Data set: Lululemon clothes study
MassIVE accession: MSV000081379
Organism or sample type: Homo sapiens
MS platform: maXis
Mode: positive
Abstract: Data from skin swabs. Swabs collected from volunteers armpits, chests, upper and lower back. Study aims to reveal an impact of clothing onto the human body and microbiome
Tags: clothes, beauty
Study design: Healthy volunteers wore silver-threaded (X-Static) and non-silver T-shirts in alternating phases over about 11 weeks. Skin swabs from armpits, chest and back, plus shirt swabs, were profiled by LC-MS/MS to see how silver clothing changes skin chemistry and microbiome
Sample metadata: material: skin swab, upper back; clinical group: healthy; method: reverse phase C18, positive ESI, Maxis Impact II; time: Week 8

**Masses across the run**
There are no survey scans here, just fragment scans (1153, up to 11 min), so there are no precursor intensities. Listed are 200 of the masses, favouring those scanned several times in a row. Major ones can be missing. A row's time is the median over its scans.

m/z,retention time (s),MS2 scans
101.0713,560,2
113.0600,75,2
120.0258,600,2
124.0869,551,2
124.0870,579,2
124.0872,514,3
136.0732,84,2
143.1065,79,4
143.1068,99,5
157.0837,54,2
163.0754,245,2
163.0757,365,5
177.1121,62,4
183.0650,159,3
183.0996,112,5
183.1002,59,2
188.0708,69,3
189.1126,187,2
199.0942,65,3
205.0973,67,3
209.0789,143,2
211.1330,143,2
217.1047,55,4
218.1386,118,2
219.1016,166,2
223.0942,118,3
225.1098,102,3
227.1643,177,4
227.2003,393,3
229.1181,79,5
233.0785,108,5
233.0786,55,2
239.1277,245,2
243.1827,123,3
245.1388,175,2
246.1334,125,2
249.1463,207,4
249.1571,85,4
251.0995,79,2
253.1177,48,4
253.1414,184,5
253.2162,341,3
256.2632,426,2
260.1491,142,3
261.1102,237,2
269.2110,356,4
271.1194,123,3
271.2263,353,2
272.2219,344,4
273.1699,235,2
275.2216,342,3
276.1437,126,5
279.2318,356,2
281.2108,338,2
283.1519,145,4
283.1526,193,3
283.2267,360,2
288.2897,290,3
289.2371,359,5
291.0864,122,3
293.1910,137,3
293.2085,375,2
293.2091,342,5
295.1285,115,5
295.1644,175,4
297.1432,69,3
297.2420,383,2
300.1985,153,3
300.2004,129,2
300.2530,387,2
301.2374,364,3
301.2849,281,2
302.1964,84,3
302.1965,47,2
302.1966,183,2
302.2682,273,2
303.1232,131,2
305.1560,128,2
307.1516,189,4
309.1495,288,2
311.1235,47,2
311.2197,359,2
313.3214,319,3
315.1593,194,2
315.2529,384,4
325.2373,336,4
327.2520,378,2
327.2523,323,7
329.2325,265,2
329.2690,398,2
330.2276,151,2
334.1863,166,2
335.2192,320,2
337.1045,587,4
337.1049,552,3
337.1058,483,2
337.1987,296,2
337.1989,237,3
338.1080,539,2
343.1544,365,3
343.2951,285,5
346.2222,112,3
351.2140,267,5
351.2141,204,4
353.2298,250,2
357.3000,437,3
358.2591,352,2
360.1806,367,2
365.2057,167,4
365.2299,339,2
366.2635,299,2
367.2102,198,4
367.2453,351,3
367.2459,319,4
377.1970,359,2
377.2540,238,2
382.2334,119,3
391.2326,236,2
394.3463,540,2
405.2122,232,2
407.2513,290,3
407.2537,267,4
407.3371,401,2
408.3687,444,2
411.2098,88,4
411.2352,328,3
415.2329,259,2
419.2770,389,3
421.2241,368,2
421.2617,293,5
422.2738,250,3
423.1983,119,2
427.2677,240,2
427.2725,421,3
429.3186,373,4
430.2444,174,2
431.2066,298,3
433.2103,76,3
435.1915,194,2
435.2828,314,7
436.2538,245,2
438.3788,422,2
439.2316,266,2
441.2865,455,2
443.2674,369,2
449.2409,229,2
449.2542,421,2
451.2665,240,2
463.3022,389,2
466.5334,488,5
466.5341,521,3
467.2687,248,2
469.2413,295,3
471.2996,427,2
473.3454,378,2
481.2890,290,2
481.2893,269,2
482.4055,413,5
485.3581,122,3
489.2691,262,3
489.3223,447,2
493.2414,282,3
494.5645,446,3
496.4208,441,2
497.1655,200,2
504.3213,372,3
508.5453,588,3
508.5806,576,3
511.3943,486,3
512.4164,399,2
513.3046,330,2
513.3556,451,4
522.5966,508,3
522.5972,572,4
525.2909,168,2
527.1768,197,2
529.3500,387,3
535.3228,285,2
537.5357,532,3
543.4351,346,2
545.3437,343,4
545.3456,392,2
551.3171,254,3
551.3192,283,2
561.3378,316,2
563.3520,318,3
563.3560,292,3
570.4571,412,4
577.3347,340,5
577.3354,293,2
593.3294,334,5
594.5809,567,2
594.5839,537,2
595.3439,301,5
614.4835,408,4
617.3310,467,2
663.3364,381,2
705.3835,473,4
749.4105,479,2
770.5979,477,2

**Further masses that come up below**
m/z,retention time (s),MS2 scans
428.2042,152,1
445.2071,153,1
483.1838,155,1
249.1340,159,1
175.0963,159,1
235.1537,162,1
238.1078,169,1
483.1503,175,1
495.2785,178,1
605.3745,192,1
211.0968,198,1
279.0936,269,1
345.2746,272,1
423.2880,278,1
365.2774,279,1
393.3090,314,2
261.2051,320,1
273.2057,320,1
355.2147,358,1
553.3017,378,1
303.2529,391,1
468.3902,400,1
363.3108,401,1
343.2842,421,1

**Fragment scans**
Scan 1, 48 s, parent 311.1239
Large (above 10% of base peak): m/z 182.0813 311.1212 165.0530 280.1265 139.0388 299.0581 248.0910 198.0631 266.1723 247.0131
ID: Tentatively Glutamyltyrosine, NC(CCC(=O)NC(Cc1ccc(O)cc1)C(=O)O)C(=O)O or a related isomer (C14H18N2O6, [M+H]+).

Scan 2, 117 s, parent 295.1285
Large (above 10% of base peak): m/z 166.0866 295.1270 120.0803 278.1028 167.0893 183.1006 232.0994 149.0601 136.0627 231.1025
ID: Best structure, with high confidence: Glutamylphenylalanine, NC(CCC(=O)NC(Cc1ccccc1)C(=O)O)C(=O)O (C14H18N2O5, [M+H]+). Estimated probability 0.94.
Possible structures for C14H18N2O5 [M+H]+ (probability):
- Glutamylphenylalanine, NC(CCC(=O)NC(Cc1ccccc1)C(=O)O)C(=O)O 0.94
- not listed 0.06
Peak formulas, by exact mass:
- 120.0803 = C8H10N+ phenylalanine immonium
- 149.0601 = C9H9O2+ loss of C5H10N2O3
- 166.0866 = C9H12NO2+ loss of C5H7NO3
- 183.1006 = C10H15O3+ loss of C4H4N2O2
- 232.0994 = C13H14NO3+ loss of CH5NO2
- 278.1028 = C14H16NO5+ loss of NH3
- 295.1270 = precursor

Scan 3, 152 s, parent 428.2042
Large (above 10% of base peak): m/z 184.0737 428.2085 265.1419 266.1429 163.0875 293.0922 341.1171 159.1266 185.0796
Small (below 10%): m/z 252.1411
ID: A weak lead: LPC 9:1;O2, C17H34NO9P, [M+H]+. This scan alone may not settle the call. Estimated probability 0.66.
Peak formulas, by exact mass:
- 265.1419 = C15H21O4+
- 428.2085 = precursor

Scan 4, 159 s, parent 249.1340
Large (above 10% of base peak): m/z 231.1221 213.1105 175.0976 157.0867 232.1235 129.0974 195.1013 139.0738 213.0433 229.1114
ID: A weak lead: MG 8:1;O2, C11H20O6, [M+H]+. Estimated probability 0.51.
Peak formulas, by exact mass:
- 139.0738 = C8H11O2+
- 157.0867 = C8H13O3+ loss of C3H8O3
- 175.0976 = C8H15O4+ loss of C3H6O2
- 195.1013 = C11H15O3+ loss of 3 H2O
- 213.1105 = C11H17O4+ loss of 2 H2O
- 231.1221 = C11H19O5+ loss of H2O

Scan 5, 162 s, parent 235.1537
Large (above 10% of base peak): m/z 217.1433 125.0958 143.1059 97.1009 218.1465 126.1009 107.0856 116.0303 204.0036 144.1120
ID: A weak lead: MG 8:0;O, C11H22O5, [M+H]+. Estimated probability 0.76.
Peak formulas, by exact mass:
- 97.1009 = C7H13+ loss of C4H10O5
- 107.0856 = C8H11+
- 125.0958 = C8H13O+
- 143.1059 = C8H15O2+ loss of C3H8O3
- 217.1433 = C11H21O4+ loss of H2O

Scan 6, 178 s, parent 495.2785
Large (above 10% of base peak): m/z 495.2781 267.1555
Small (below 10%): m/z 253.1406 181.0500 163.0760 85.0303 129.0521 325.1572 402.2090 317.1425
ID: Tentatively COCCOCCOCCOCCOCCOCCOCCOCCOCCOCCO (C21H44O11, [M+Na]+). Another ion of the same compound would help confirm this. Estimated probability 0.56.
Peak formulas, by exact mass:
- 85.0303 = C4H5O2+
- 129.0521 = C4H10NaO3+
- 163.0760 = C10H11O2+
- 181.0500 = C9H9O4+
- 317.1425 = C11H25O10+ loss of C10H19NaO
- 495.2781 = precursor

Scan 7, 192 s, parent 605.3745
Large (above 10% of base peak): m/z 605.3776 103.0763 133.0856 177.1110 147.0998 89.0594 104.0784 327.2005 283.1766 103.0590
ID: Tentatively COCCOCCOCCOCCOCCOCCOCCOCCOCCOCCOCCOCCOCCO (C27H56O14, [M+H]+). Estimated probability 0.64.
Possible structures for C27H56O14 [M+H]+ (probability):
- COCCOCCOCCOCCOCCOCCOCCOCCOCCOCCOCCOCCOCCO 0.64
- not listed 0.36
Peak formulas, by exact mass:
- 89.0594 = C4H9O2+
- 103.0763 = C5H11O2+
- 133.0856 = C6H13O3+
- 147.0998 = C7H15O3+
- 177.1110 = C8H17O4+
- 283.1766 = C12H27O7+
- 327.2005 = C14H31O8+
- 605.3776 = precursor

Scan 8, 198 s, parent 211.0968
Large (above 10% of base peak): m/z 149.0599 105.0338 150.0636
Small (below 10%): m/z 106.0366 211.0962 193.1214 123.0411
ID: Likely 2-(2-Hydroxyethoxy)ethyl benzoate, O=C(OCCOCCO)c1ccccc1 (C11H14O4, [M+H]+). Estimated probability 0.76. Likely class: Benzene and substituted derivatives. This scan alone may not settle the call.
Possible structures for C11H14O4 [M+H]+ (probability):
- 2-(2-Hydroxyethoxy)ethyl benzoate, O=C(OCCOCCO)c1ccccc1 0.76
- not listed 0.24
Peak formulas, by exact mass:
- 105.0338 = C7H5O+ benzoyl
- 149.0599 = C9H9O2+ loss of C2H6O2
- 211.0962 = precursor

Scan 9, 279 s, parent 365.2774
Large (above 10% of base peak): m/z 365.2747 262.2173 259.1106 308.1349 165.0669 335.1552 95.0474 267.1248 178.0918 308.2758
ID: Tentatively Lauramidopropyl betaine, CCCCCCCCCCCC(=O)NCCC[N+](C)(C)CC(=O)[O-] or a related isomer (C19H38N2O3, [M+Na]+). Some main peaks are unassigned, so the spectrum may be mixed.

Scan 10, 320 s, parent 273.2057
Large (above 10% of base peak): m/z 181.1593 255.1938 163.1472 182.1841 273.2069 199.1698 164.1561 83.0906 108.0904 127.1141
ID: A weak lead: MG 12:1, C15H28O4, [M+H]+.

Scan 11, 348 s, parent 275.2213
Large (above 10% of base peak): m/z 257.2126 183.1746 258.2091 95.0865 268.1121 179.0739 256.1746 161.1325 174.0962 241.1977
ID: Lipid MG 12:0 (C15H30O4, [M+H]+); chains and positions are not fixed. Estimated probability 0.95.
Peak formulas, by exact mass:
- 95.0865 = C7H11+
- 161.1325 = C12H17+
- 183.1746 = C12H23O+ loss of C3H8O3
- 257.2126 = C15H29O3+ loss of H2O

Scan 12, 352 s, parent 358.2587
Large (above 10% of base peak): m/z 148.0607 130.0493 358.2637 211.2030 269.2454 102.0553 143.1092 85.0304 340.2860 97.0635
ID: Likely 2-(tetradecanoylamino)pentanedioic acid, CCCCCCCCCCCCCC(=O)NC(CCC(=O)O)C(=O)O or a close isomer (C19H35NO5, [M+H]+). Estimated probability 0.74.
Possible structures for C19H35NO5 [M+H]+ (probability):
- 2-(tetradecanoylamino)pentanedioic acid, CCCCCCCCCCCCCC(=O)NC(CCC(=O)O)C(=O)O 0.45
- 4-amino-5-oxo-5-tetradecanoyloxypentanoic acid, CCCCCCCCCCCCCC(=O)OC(=O)C(N)CCC(=O)O 0.03
- not listed 0.52
Peak formulas, by exact mass:
- 85.0304 = C4H5O2+
- 97.0635 = C6H9O+
- 102.0553 = C4H8NO2+
- 130.0493 = C5H8NO3+
- 148.0607 = C5H10NO4+
- 269.2454 = C17H33O2+ loss of C2H3NO3

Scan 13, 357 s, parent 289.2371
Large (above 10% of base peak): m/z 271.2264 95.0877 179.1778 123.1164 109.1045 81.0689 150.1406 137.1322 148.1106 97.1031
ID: Likely the lipid MG 13:0 (C16H32O4, [M+H]+).

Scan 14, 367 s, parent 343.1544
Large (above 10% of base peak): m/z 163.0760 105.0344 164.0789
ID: Tentatively Di(propylene glycol) dibenzoate, CC(COCC(C)OC(=O)c1ccccc1)OC(=O)c1ccccc1 (C20H22O5, [M+H]+). Estimated probability 0.61.
Possible structures for C20H22O5 [M+H]+ (probability):
- Di(propylene glycol) dibenzoate, CC(COCC(C)OC(=O)c1ccccc1)OC(=O)c1ccccc1 0.61
- 2-(2-benzoyloxypropoxy)propyl benzoate, CC(COC(=O)c1ccccc1)OCC(C)OC(=O)c1ccccc1 0.11
- 3-(3-benzoyloxypropoxy)propyl benzoate, O=C(OCCCOCCCOC(=O)c1ccccc1)c1ccccc1 0.10
- 2-(1-benzoyloxypropan-2-yloxy)propyl benzoate, CC(COC(=O)c1ccccc1)OC(C)COC(=O)c1ccccc1 0.09
- not listed 0.09
Peak formulas, by exact mass:
- 105.0344 = C7H5O+
- 163.0760 = C10H11O2+ loss of C10H12O3

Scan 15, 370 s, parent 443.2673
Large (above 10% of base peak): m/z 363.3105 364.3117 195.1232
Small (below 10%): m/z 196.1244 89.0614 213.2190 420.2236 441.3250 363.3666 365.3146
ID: Likely CCCCCCCCCCCCOCCOCCOCCOCCOS(=O)(=O)O or a close isomer (C20H42O8S, [M+H]+). Estimated probability 0.71. Likely class: Organic sulfuric acids and derivatives. This scan alone may not settle the call.
Peak formulas, by exact mass:
- 89.0614 = C4H9O2+
- 195.1232 = C8H19O5+
- 213.2190 = C14H29O+
- 363.3105 = C20H43O5+ loss of SO3

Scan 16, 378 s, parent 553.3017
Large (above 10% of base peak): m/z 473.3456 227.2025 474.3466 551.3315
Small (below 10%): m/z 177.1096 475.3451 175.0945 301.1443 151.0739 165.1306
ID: Tentatively CCCCCCCCCCCCOCCOCCOCCOCCOCCOCCOS(=O)(=O)O or a related isomer (C24H50O10S, [M+Na]+). This scan alone may not settle the call. Estimated probability 0.53.
Peak formulas, by exact mass:
- 175.0945 = C8H15O4+
- 227.2025 = C14H27O2+
- 473.3456 = C24H50NaO7+ loss of SO3

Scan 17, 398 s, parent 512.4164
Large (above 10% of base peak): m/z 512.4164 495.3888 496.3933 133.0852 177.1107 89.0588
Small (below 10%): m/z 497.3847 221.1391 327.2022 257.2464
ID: Tentatively Dodecylheptaglycol, CCCCCCCCCCCCOCCOCCOCCOCCOCCOCCOCCO or a related isomer (C26H54O8, [M+NH4]+). Estimated probability 0.66.
Peak formulas, by exact mass:
- 89.0588 = C4H9O2+
- 133.0852 = C6H13O3+
- 177.1107 = C8H17O4+
- 221.1391 = C10H21O5+
- 257.2464 = C16H33O2+
- 327.2022 = C14H31O8+ loss of C12H27N
- 495.3888 = C26H55O8+ loss of NH3
- 512.4164 = precursor

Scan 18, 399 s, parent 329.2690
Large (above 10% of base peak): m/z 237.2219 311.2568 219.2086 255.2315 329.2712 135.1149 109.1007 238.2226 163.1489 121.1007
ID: Likely the lipid MG 16:1 (C19H36O4, [M+H]+). Estimated probability 0.75.
Peak formulas, by exact mass:
- 109.1007 = C8H13+
- 121.1007 = C9H13+
- 163.1489 = C12H19+
- 219.2086 = C16H27+
- 237.2219 = C16H29O+ loss of C3H8O3
- 255.2315 = C16H31O2+ loss of C3H6O2
- 311.2568 = C19H35O3+ loss of H2O
- 329.2712 = precursor

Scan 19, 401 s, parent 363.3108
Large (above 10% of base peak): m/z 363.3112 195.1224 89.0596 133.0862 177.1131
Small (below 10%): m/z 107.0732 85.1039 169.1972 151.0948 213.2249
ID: Tentatively 3,6,9,12-Tetraoxatetracosan-1-ol, CCCCCCCCCCCCOCCOCCOCCOCCO or a related isomer (C20H42O5, [M+H]+).

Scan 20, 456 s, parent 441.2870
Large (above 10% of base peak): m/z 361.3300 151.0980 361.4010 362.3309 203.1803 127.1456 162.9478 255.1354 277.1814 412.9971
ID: Tentatively 2-[2-(2-pentadecoxyethoxy)ethoxy]ethyl hydrogen sulfate, CCCCCCCCCCCCCCCOCCOCCOCCOS(=O)(=O)O or a related isomer (C21H44O7S, [M+H]+).

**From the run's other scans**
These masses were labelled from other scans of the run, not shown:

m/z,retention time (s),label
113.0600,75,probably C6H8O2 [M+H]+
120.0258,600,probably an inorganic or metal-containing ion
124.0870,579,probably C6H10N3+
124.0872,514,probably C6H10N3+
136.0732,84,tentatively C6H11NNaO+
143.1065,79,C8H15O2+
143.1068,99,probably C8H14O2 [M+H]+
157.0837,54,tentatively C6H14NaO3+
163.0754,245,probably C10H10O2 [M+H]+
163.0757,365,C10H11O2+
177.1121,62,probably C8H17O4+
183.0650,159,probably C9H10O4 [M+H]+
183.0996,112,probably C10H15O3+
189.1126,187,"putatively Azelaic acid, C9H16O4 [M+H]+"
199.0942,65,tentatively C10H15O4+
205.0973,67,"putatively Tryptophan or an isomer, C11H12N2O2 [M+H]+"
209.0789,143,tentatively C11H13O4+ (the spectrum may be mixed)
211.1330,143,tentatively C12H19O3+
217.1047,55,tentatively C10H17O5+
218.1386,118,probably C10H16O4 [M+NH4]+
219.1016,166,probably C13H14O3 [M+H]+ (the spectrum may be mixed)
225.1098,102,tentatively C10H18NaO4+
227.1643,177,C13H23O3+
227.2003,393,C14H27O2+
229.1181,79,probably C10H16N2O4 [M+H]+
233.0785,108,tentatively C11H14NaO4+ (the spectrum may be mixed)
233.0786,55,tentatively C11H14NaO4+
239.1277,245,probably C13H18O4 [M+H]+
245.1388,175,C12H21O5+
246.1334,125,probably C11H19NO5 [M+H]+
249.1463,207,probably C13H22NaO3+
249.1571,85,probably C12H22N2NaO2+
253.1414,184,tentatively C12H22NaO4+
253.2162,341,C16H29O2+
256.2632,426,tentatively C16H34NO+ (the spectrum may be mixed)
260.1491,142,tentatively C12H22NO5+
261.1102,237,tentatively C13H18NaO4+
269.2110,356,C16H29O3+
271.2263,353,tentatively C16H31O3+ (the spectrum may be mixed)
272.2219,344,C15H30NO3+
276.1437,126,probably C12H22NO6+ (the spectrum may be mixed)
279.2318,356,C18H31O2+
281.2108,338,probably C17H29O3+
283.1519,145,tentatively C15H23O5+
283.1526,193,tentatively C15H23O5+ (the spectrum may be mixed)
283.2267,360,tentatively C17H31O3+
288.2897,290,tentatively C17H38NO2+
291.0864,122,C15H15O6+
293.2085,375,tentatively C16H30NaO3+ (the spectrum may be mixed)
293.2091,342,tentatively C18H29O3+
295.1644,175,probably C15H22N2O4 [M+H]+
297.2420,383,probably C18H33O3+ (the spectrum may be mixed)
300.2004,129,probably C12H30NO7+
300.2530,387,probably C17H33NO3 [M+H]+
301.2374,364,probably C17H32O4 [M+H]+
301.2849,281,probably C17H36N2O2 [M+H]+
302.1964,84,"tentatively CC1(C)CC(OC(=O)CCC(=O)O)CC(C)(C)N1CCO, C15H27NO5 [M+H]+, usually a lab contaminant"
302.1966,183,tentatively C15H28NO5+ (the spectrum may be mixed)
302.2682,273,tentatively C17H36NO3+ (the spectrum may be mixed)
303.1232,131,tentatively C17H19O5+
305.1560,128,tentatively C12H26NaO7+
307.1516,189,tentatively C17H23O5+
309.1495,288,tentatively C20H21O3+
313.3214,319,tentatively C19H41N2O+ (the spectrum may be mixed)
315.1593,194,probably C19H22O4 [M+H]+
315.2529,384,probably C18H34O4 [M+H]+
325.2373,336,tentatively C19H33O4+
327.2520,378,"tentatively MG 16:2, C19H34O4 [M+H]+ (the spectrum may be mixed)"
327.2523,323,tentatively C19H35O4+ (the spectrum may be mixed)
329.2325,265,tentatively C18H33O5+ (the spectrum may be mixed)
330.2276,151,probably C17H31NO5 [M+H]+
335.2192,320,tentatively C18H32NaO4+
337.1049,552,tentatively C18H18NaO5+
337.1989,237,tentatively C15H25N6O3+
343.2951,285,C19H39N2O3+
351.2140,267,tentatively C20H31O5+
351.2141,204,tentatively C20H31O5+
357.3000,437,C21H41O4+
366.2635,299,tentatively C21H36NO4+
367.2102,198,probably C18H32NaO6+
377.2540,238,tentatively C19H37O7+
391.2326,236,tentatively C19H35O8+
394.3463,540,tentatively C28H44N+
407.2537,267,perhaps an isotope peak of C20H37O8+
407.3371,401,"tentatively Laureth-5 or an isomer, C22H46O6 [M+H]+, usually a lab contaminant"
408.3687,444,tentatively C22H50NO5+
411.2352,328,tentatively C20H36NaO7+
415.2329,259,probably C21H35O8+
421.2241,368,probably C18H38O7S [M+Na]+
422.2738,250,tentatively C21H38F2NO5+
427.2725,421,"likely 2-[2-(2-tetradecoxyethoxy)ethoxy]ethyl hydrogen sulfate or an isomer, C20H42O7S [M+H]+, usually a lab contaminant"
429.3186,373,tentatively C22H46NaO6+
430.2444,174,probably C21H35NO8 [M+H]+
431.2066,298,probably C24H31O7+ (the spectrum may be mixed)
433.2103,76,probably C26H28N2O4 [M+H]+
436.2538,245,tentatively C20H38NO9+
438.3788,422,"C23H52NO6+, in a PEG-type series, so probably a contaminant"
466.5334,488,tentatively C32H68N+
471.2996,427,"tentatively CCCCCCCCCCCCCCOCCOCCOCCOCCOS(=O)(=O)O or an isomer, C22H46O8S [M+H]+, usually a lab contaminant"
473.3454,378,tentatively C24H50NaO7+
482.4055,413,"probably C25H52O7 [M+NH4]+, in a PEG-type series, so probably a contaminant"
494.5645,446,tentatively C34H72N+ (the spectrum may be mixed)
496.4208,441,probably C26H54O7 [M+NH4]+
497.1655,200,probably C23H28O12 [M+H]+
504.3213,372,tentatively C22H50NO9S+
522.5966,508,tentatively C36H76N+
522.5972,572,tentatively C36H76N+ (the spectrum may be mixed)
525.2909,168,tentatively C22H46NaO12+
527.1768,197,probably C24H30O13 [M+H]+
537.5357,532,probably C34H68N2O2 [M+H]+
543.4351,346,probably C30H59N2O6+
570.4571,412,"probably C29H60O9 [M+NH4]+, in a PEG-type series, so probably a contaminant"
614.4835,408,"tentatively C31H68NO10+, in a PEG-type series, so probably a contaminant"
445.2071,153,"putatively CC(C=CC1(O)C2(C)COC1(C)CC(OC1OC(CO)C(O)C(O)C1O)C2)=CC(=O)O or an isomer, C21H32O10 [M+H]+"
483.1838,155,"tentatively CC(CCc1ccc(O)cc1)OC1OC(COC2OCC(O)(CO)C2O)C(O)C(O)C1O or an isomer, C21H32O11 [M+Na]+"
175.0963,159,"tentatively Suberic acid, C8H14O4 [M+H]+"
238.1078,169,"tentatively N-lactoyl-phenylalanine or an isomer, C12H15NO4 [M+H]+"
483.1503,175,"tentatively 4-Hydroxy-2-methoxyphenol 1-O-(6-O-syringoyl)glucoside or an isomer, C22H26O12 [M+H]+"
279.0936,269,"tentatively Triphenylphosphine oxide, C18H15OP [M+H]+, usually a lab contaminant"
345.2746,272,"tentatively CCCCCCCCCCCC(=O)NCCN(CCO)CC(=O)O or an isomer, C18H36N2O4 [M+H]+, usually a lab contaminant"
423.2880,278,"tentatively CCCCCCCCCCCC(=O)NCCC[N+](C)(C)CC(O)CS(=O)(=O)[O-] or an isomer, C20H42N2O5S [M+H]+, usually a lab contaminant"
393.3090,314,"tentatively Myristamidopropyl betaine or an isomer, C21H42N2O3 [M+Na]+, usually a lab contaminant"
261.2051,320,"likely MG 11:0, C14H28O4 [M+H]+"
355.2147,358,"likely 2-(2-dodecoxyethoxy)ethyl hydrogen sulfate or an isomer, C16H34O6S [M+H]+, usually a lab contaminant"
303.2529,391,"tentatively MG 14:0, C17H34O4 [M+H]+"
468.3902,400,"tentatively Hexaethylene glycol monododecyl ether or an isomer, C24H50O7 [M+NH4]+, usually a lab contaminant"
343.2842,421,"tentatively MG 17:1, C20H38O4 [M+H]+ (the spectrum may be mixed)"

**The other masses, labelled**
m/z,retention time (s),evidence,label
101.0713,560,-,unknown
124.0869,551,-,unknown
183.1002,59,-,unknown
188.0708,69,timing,probably [M+H-NH3]+ of the molecule that gives 205.0973 (putatively Tryptophan or an isomer)
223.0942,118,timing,probably [M+Na]+ of the molecule that gives 218.1386 (C10H16O4)
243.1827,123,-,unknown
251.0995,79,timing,probably [M+Na]+ of the molecule that gives 229.1181 (C10H16N2O4)
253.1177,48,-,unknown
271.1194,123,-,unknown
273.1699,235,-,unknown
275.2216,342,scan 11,"MG 12:0, C15H30O4 [M+H]+"
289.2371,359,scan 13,"likely MG 13:0, C16H32O4 [M+H]+"
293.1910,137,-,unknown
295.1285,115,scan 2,"Glutamylphenylalanine, C14H18N2O5 [M+H]+"
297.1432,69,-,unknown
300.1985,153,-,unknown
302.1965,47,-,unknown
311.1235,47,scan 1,"tentatively Glutamyltyrosine or an isomer, C14H18N2O6 [M+H]+"
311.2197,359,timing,probably [M+Na]+ of the molecule that gives 289.2371 (likely MG 13:0)
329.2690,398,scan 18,"likely MG 16:1, C19H36O4 [M+H]+"
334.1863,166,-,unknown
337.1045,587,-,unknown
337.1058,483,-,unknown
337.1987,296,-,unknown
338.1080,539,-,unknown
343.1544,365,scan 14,"tentatively Di(propylene glycol) dibenzoate, C20H22O5 [M+H]+, usually a lab contaminant"
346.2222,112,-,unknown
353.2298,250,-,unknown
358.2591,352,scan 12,"likely 2-(tetradecanoylamino)pentanedioic acid or an isomer, C19H35NO5 [M+H]+"
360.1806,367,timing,"probably [M+NH4]+ of the molecule that gives 343.1544 (tentatively Di(propylene glycol) dibenzoate), usually a lab contaminant"
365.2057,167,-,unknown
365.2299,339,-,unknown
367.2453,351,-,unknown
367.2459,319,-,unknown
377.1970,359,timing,"probably [M+Na]+ of the molecule that gives 355.2147 (likely 2-(2-dodecoxyethoxy)ethyl hydrogen sulfate or an isomer), usually a lab contaminant"
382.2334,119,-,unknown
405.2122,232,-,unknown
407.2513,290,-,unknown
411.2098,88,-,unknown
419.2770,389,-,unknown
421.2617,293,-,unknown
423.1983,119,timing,probably [2M+Na]+ of the molecule that gives 218.1386 (C10H16O4)
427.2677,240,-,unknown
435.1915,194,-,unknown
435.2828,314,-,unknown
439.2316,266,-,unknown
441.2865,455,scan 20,"tentatively 2-[2-(2-pentadecoxyethoxy)ethoxy]ethyl hydrogen sulfate or an isomer, C21H44O7S [M+H]+, usually a lab contaminant"
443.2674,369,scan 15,"likely CCCCCCCCCCCCOCCOCCOCCOCCOS(=O)(=O)O or an isomer, C20H42O8S [M+H]+, usually a lab contaminant"
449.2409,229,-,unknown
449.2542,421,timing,"probably [M+Na]+ of the molecule that gives 427.2725 (C20H42O7S), usually a lab contaminant"
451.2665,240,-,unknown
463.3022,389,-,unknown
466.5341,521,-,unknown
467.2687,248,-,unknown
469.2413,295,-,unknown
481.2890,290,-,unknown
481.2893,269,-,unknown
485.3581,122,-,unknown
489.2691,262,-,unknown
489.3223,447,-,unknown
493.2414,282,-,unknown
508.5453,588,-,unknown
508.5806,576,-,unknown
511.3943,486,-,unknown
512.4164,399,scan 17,"tentatively Dodecylheptaglycol or an isomer, C26H54O8 [M+NH4]+, usually a lab contaminant"
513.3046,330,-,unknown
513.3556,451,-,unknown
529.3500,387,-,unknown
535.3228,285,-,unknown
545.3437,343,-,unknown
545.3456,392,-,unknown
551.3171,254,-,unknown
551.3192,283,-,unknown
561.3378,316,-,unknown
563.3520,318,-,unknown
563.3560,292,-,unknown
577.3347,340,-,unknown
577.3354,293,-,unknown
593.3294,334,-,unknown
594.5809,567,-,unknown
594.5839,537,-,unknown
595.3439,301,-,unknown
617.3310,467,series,"probably a PEG-type polymer or detergent, in a series 44.026 Da apart in neutral mass"
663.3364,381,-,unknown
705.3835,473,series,"probably a PEG-type polymer or detergent, in a series 44.026 Da apart in neutral mass"
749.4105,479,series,"probably a PEG-type polymer or detergent, in a series 44.026 Da apart in neutral mass"
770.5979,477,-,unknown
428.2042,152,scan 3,"tentatively LPC 9:1;O2, C17H34NO9P [M+H]+"
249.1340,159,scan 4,"tentatively MG 8:1;O2, C11H20O6 [M+H]+"
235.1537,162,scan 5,"tentatively MG 8:0;O, C11H22O5 [M+H]+"
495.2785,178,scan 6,"tentatively COCCOCCOCCOCCOCCOCCOCCOCCOCCOCCO, C21H44O11 [M+Na]+, usually a lab contaminant"
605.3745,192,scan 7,"tentatively COCCOCCOCCOCCOCCOCCOCCOCCOCCOCCOCCOCCOCCO, C27H56O14 [M+H]+, usually a lab contaminant"
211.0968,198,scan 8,"likely 2-(2-Hydroxyethoxy)ethyl benzoate, C11H14O4 [M+H]+, usually a lab contaminant"
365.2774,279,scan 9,"tentatively Lauramidopropyl betaine or an isomer, C19H38N2O3 [M+Na]+ (the spectrum may be mixed), usually a lab contaminant"
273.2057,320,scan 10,"tentatively MG 12:1, C15H28O4 [M+H]+"
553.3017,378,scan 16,"tentatively CCCCCCCCCCCCOCCOCCOCCOCCOCCOCCOS(=O)(=O)O or an isomer, C24H50O10S [M+Na]+, usually a lab contaminant"
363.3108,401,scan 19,"tentatively 3,6,9,12-Tetraoxatetracosan-1-ol or an isomer, C20H42O5 [M+H]+, usually a lab contaminant"

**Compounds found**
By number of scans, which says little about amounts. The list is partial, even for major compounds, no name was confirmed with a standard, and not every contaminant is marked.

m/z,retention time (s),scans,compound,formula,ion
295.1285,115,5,Glutamylphenylalanine,C14H18N2O5,[M+H]+
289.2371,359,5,likely MG 13:0,C16H32O4,[M+H]+
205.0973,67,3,putatively Tryptophan or an isomer,C11H12N2O2,[M+H]+
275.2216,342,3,MG 12:0,C15H30O4,[M+H]+
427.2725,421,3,"likely 2-[2-(2-tetradecoxyethoxy)ethoxy]ethyl hydrogen sulfate or an isomer, usually a lab contaminant",C20H42O7S,[M+H]+
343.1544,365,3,"tentatively Di(propylene glycol) dibenzoate, usually a lab contaminant",C20H22O5,[M+H]+
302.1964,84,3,"tentatively CC1(C)CC(OC(=O)CCC(=O)O)CC(C)(C)N1CCO, usually a lab contaminant",C15H27NO5,[M+H]+
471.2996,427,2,"tentatively CCCCCCCCCCCCCCOCCOCCOCCOCCOS(=O)(=O)O or an isomer, usually a lab contaminant",C22H46O8S,[M+H]+
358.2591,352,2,likely 2-(tetradecanoylamino)pentanedioic acid or an isomer,C19H35NO5,[M+H]+
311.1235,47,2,tentatively Glutamyltyrosine or an isomer,C14H18N2O6,[M+H]+
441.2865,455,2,"tentatively 2-[2-(2-pentadecoxyethoxy)ethoxy]ethyl hydrogen sulfate or an isomer, usually a lab contaminant",C21H44O7S,[M+H]+
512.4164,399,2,"tentatively Dodecylheptaglycol or an isomer, usually a lab contaminant",C26H54O8,[M+NH4]+
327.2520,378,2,tentatively MG 16:2 (the spectrum may be mixed),C19H34O4,[M+H]+
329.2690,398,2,likely MG 16:1,C19H36O4,[M+H]+
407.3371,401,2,"tentatively Laureth-5 or an isomer, usually a lab contaminant",C22H46O6,[M+H]+
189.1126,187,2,putatively Azelaic acid,C9H16O4,[M+H]+
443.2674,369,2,"likely CCCCCCCCCCCCOCCOCCOCCOCCOS(=O)(=O)O or an isomer, usually a lab contaminant",C20H42O8S,[M+H]+
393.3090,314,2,"tentatively Myristamidopropyl betaine or an isomer, usually a lab contaminant",C21H42N2O3,[M+Na]+
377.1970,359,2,"likely 2-(2-dodecoxyethoxy)ethyl hydrogen sulfate or an isomer, usually a lab contaminant",C16H34O6S,probably [M+Na]+
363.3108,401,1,"tentatively 3,6,9,12-Tetraoxatetracosan-1-ol or an isomer, usually a lab contaminant",C20H42O5,[M+H]+
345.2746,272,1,"tentatively CCCCCCCCCCCC(=O)NCCN(CCO)CC(=O)O or an isomer, usually a lab contaminant",C18H36N2O4,[M+H]+
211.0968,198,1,"likely 2-(2-Hydroxyethoxy)ethyl benzoate, usually a lab contaminant",C11H14O4,[M+H]+
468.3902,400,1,"tentatively Hexaethylene glycol monododecyl ether or an isomer, usually a lab contaminant",C24H50O7,[M+NH4]+
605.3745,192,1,"tentatively COCCOCCOCCOCCOCCOCCOCCOCCOCCOCCOCCOCCOCCO, usually a lab contaminant",C27H56O14,[M+H]+
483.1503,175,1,tentatively 4-Hydroxy-2-methoxyphenol 1-O-(6-O-syringoyl)glucoside or an isomer,C22H26O12,[M+H]+
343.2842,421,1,tentatively MG 17:1 (the spectrum may be mixed),C20H38O4,[M+H]+
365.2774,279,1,"tentatively Lauramidopropyl betaine or an isomer (the spectrum may be mixed), usually a lab contaminant",C19H38N2O3,[M+Na]+
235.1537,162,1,tentatively MG 8:0;O,C11H22O5,[M+H]+
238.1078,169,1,tentatively N-lactoyl-phenylalanine or an isomer,C12H15NO4,[M+H]+
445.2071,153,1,putatively CC(C=CC1(O)C2(C)COC1(C)CC(OC1OC(CO)C(O)C(O)C1O)C2)=CC(=O)O or an isomer,C21H32O10,[M+H]+
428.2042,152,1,tentatively LPC 9:1;O2,C17H34NO9P,[M+H]+
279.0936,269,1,"tentatively Triphenylphosphine oxide, usually a lab contaminant",C18H15OP,[M+H]+
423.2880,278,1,"tentatively CCCCCCCCCCCC(=O)NCCC[N+](C)(C)CC(O)CS(=O)(=O)[O-] or an isomer, usually a lab contaminant",C20H42N2O5S,[M+H]+
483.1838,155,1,tentatively CC(CCc1ccc(O)cc1)OC1OC(COC2OCC(O)(CO)C2O)C(O)C(O)C1O or an isomer,C21H32O11,[M+Na]+
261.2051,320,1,likely MG 11:0,C14H28O4,[M+H]+
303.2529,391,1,tentatively MG 14:0,C17H34O4,[M+H]+
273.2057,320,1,tentatively MG 12:1,C15H28O4,[M+H]+
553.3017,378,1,"tentatively CCCCCCCCCCCCOCCOCCOCCOCCOCCOCCOS(=O)(=O)O or an isomer, usually a lab contaminant",C24H50O10S,[M+Na]+
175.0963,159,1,tentatively Suberic acid,C8H14O4,[M+H]+
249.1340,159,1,tentatively MG 8:1;O2,C11H20O6,[M+H]+
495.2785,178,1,"tentatively COCCOCCOCCOCCOCCOCCOCCOCCOCCOCCO, usually a lab contaminant",C21H44O11,[M+Na]+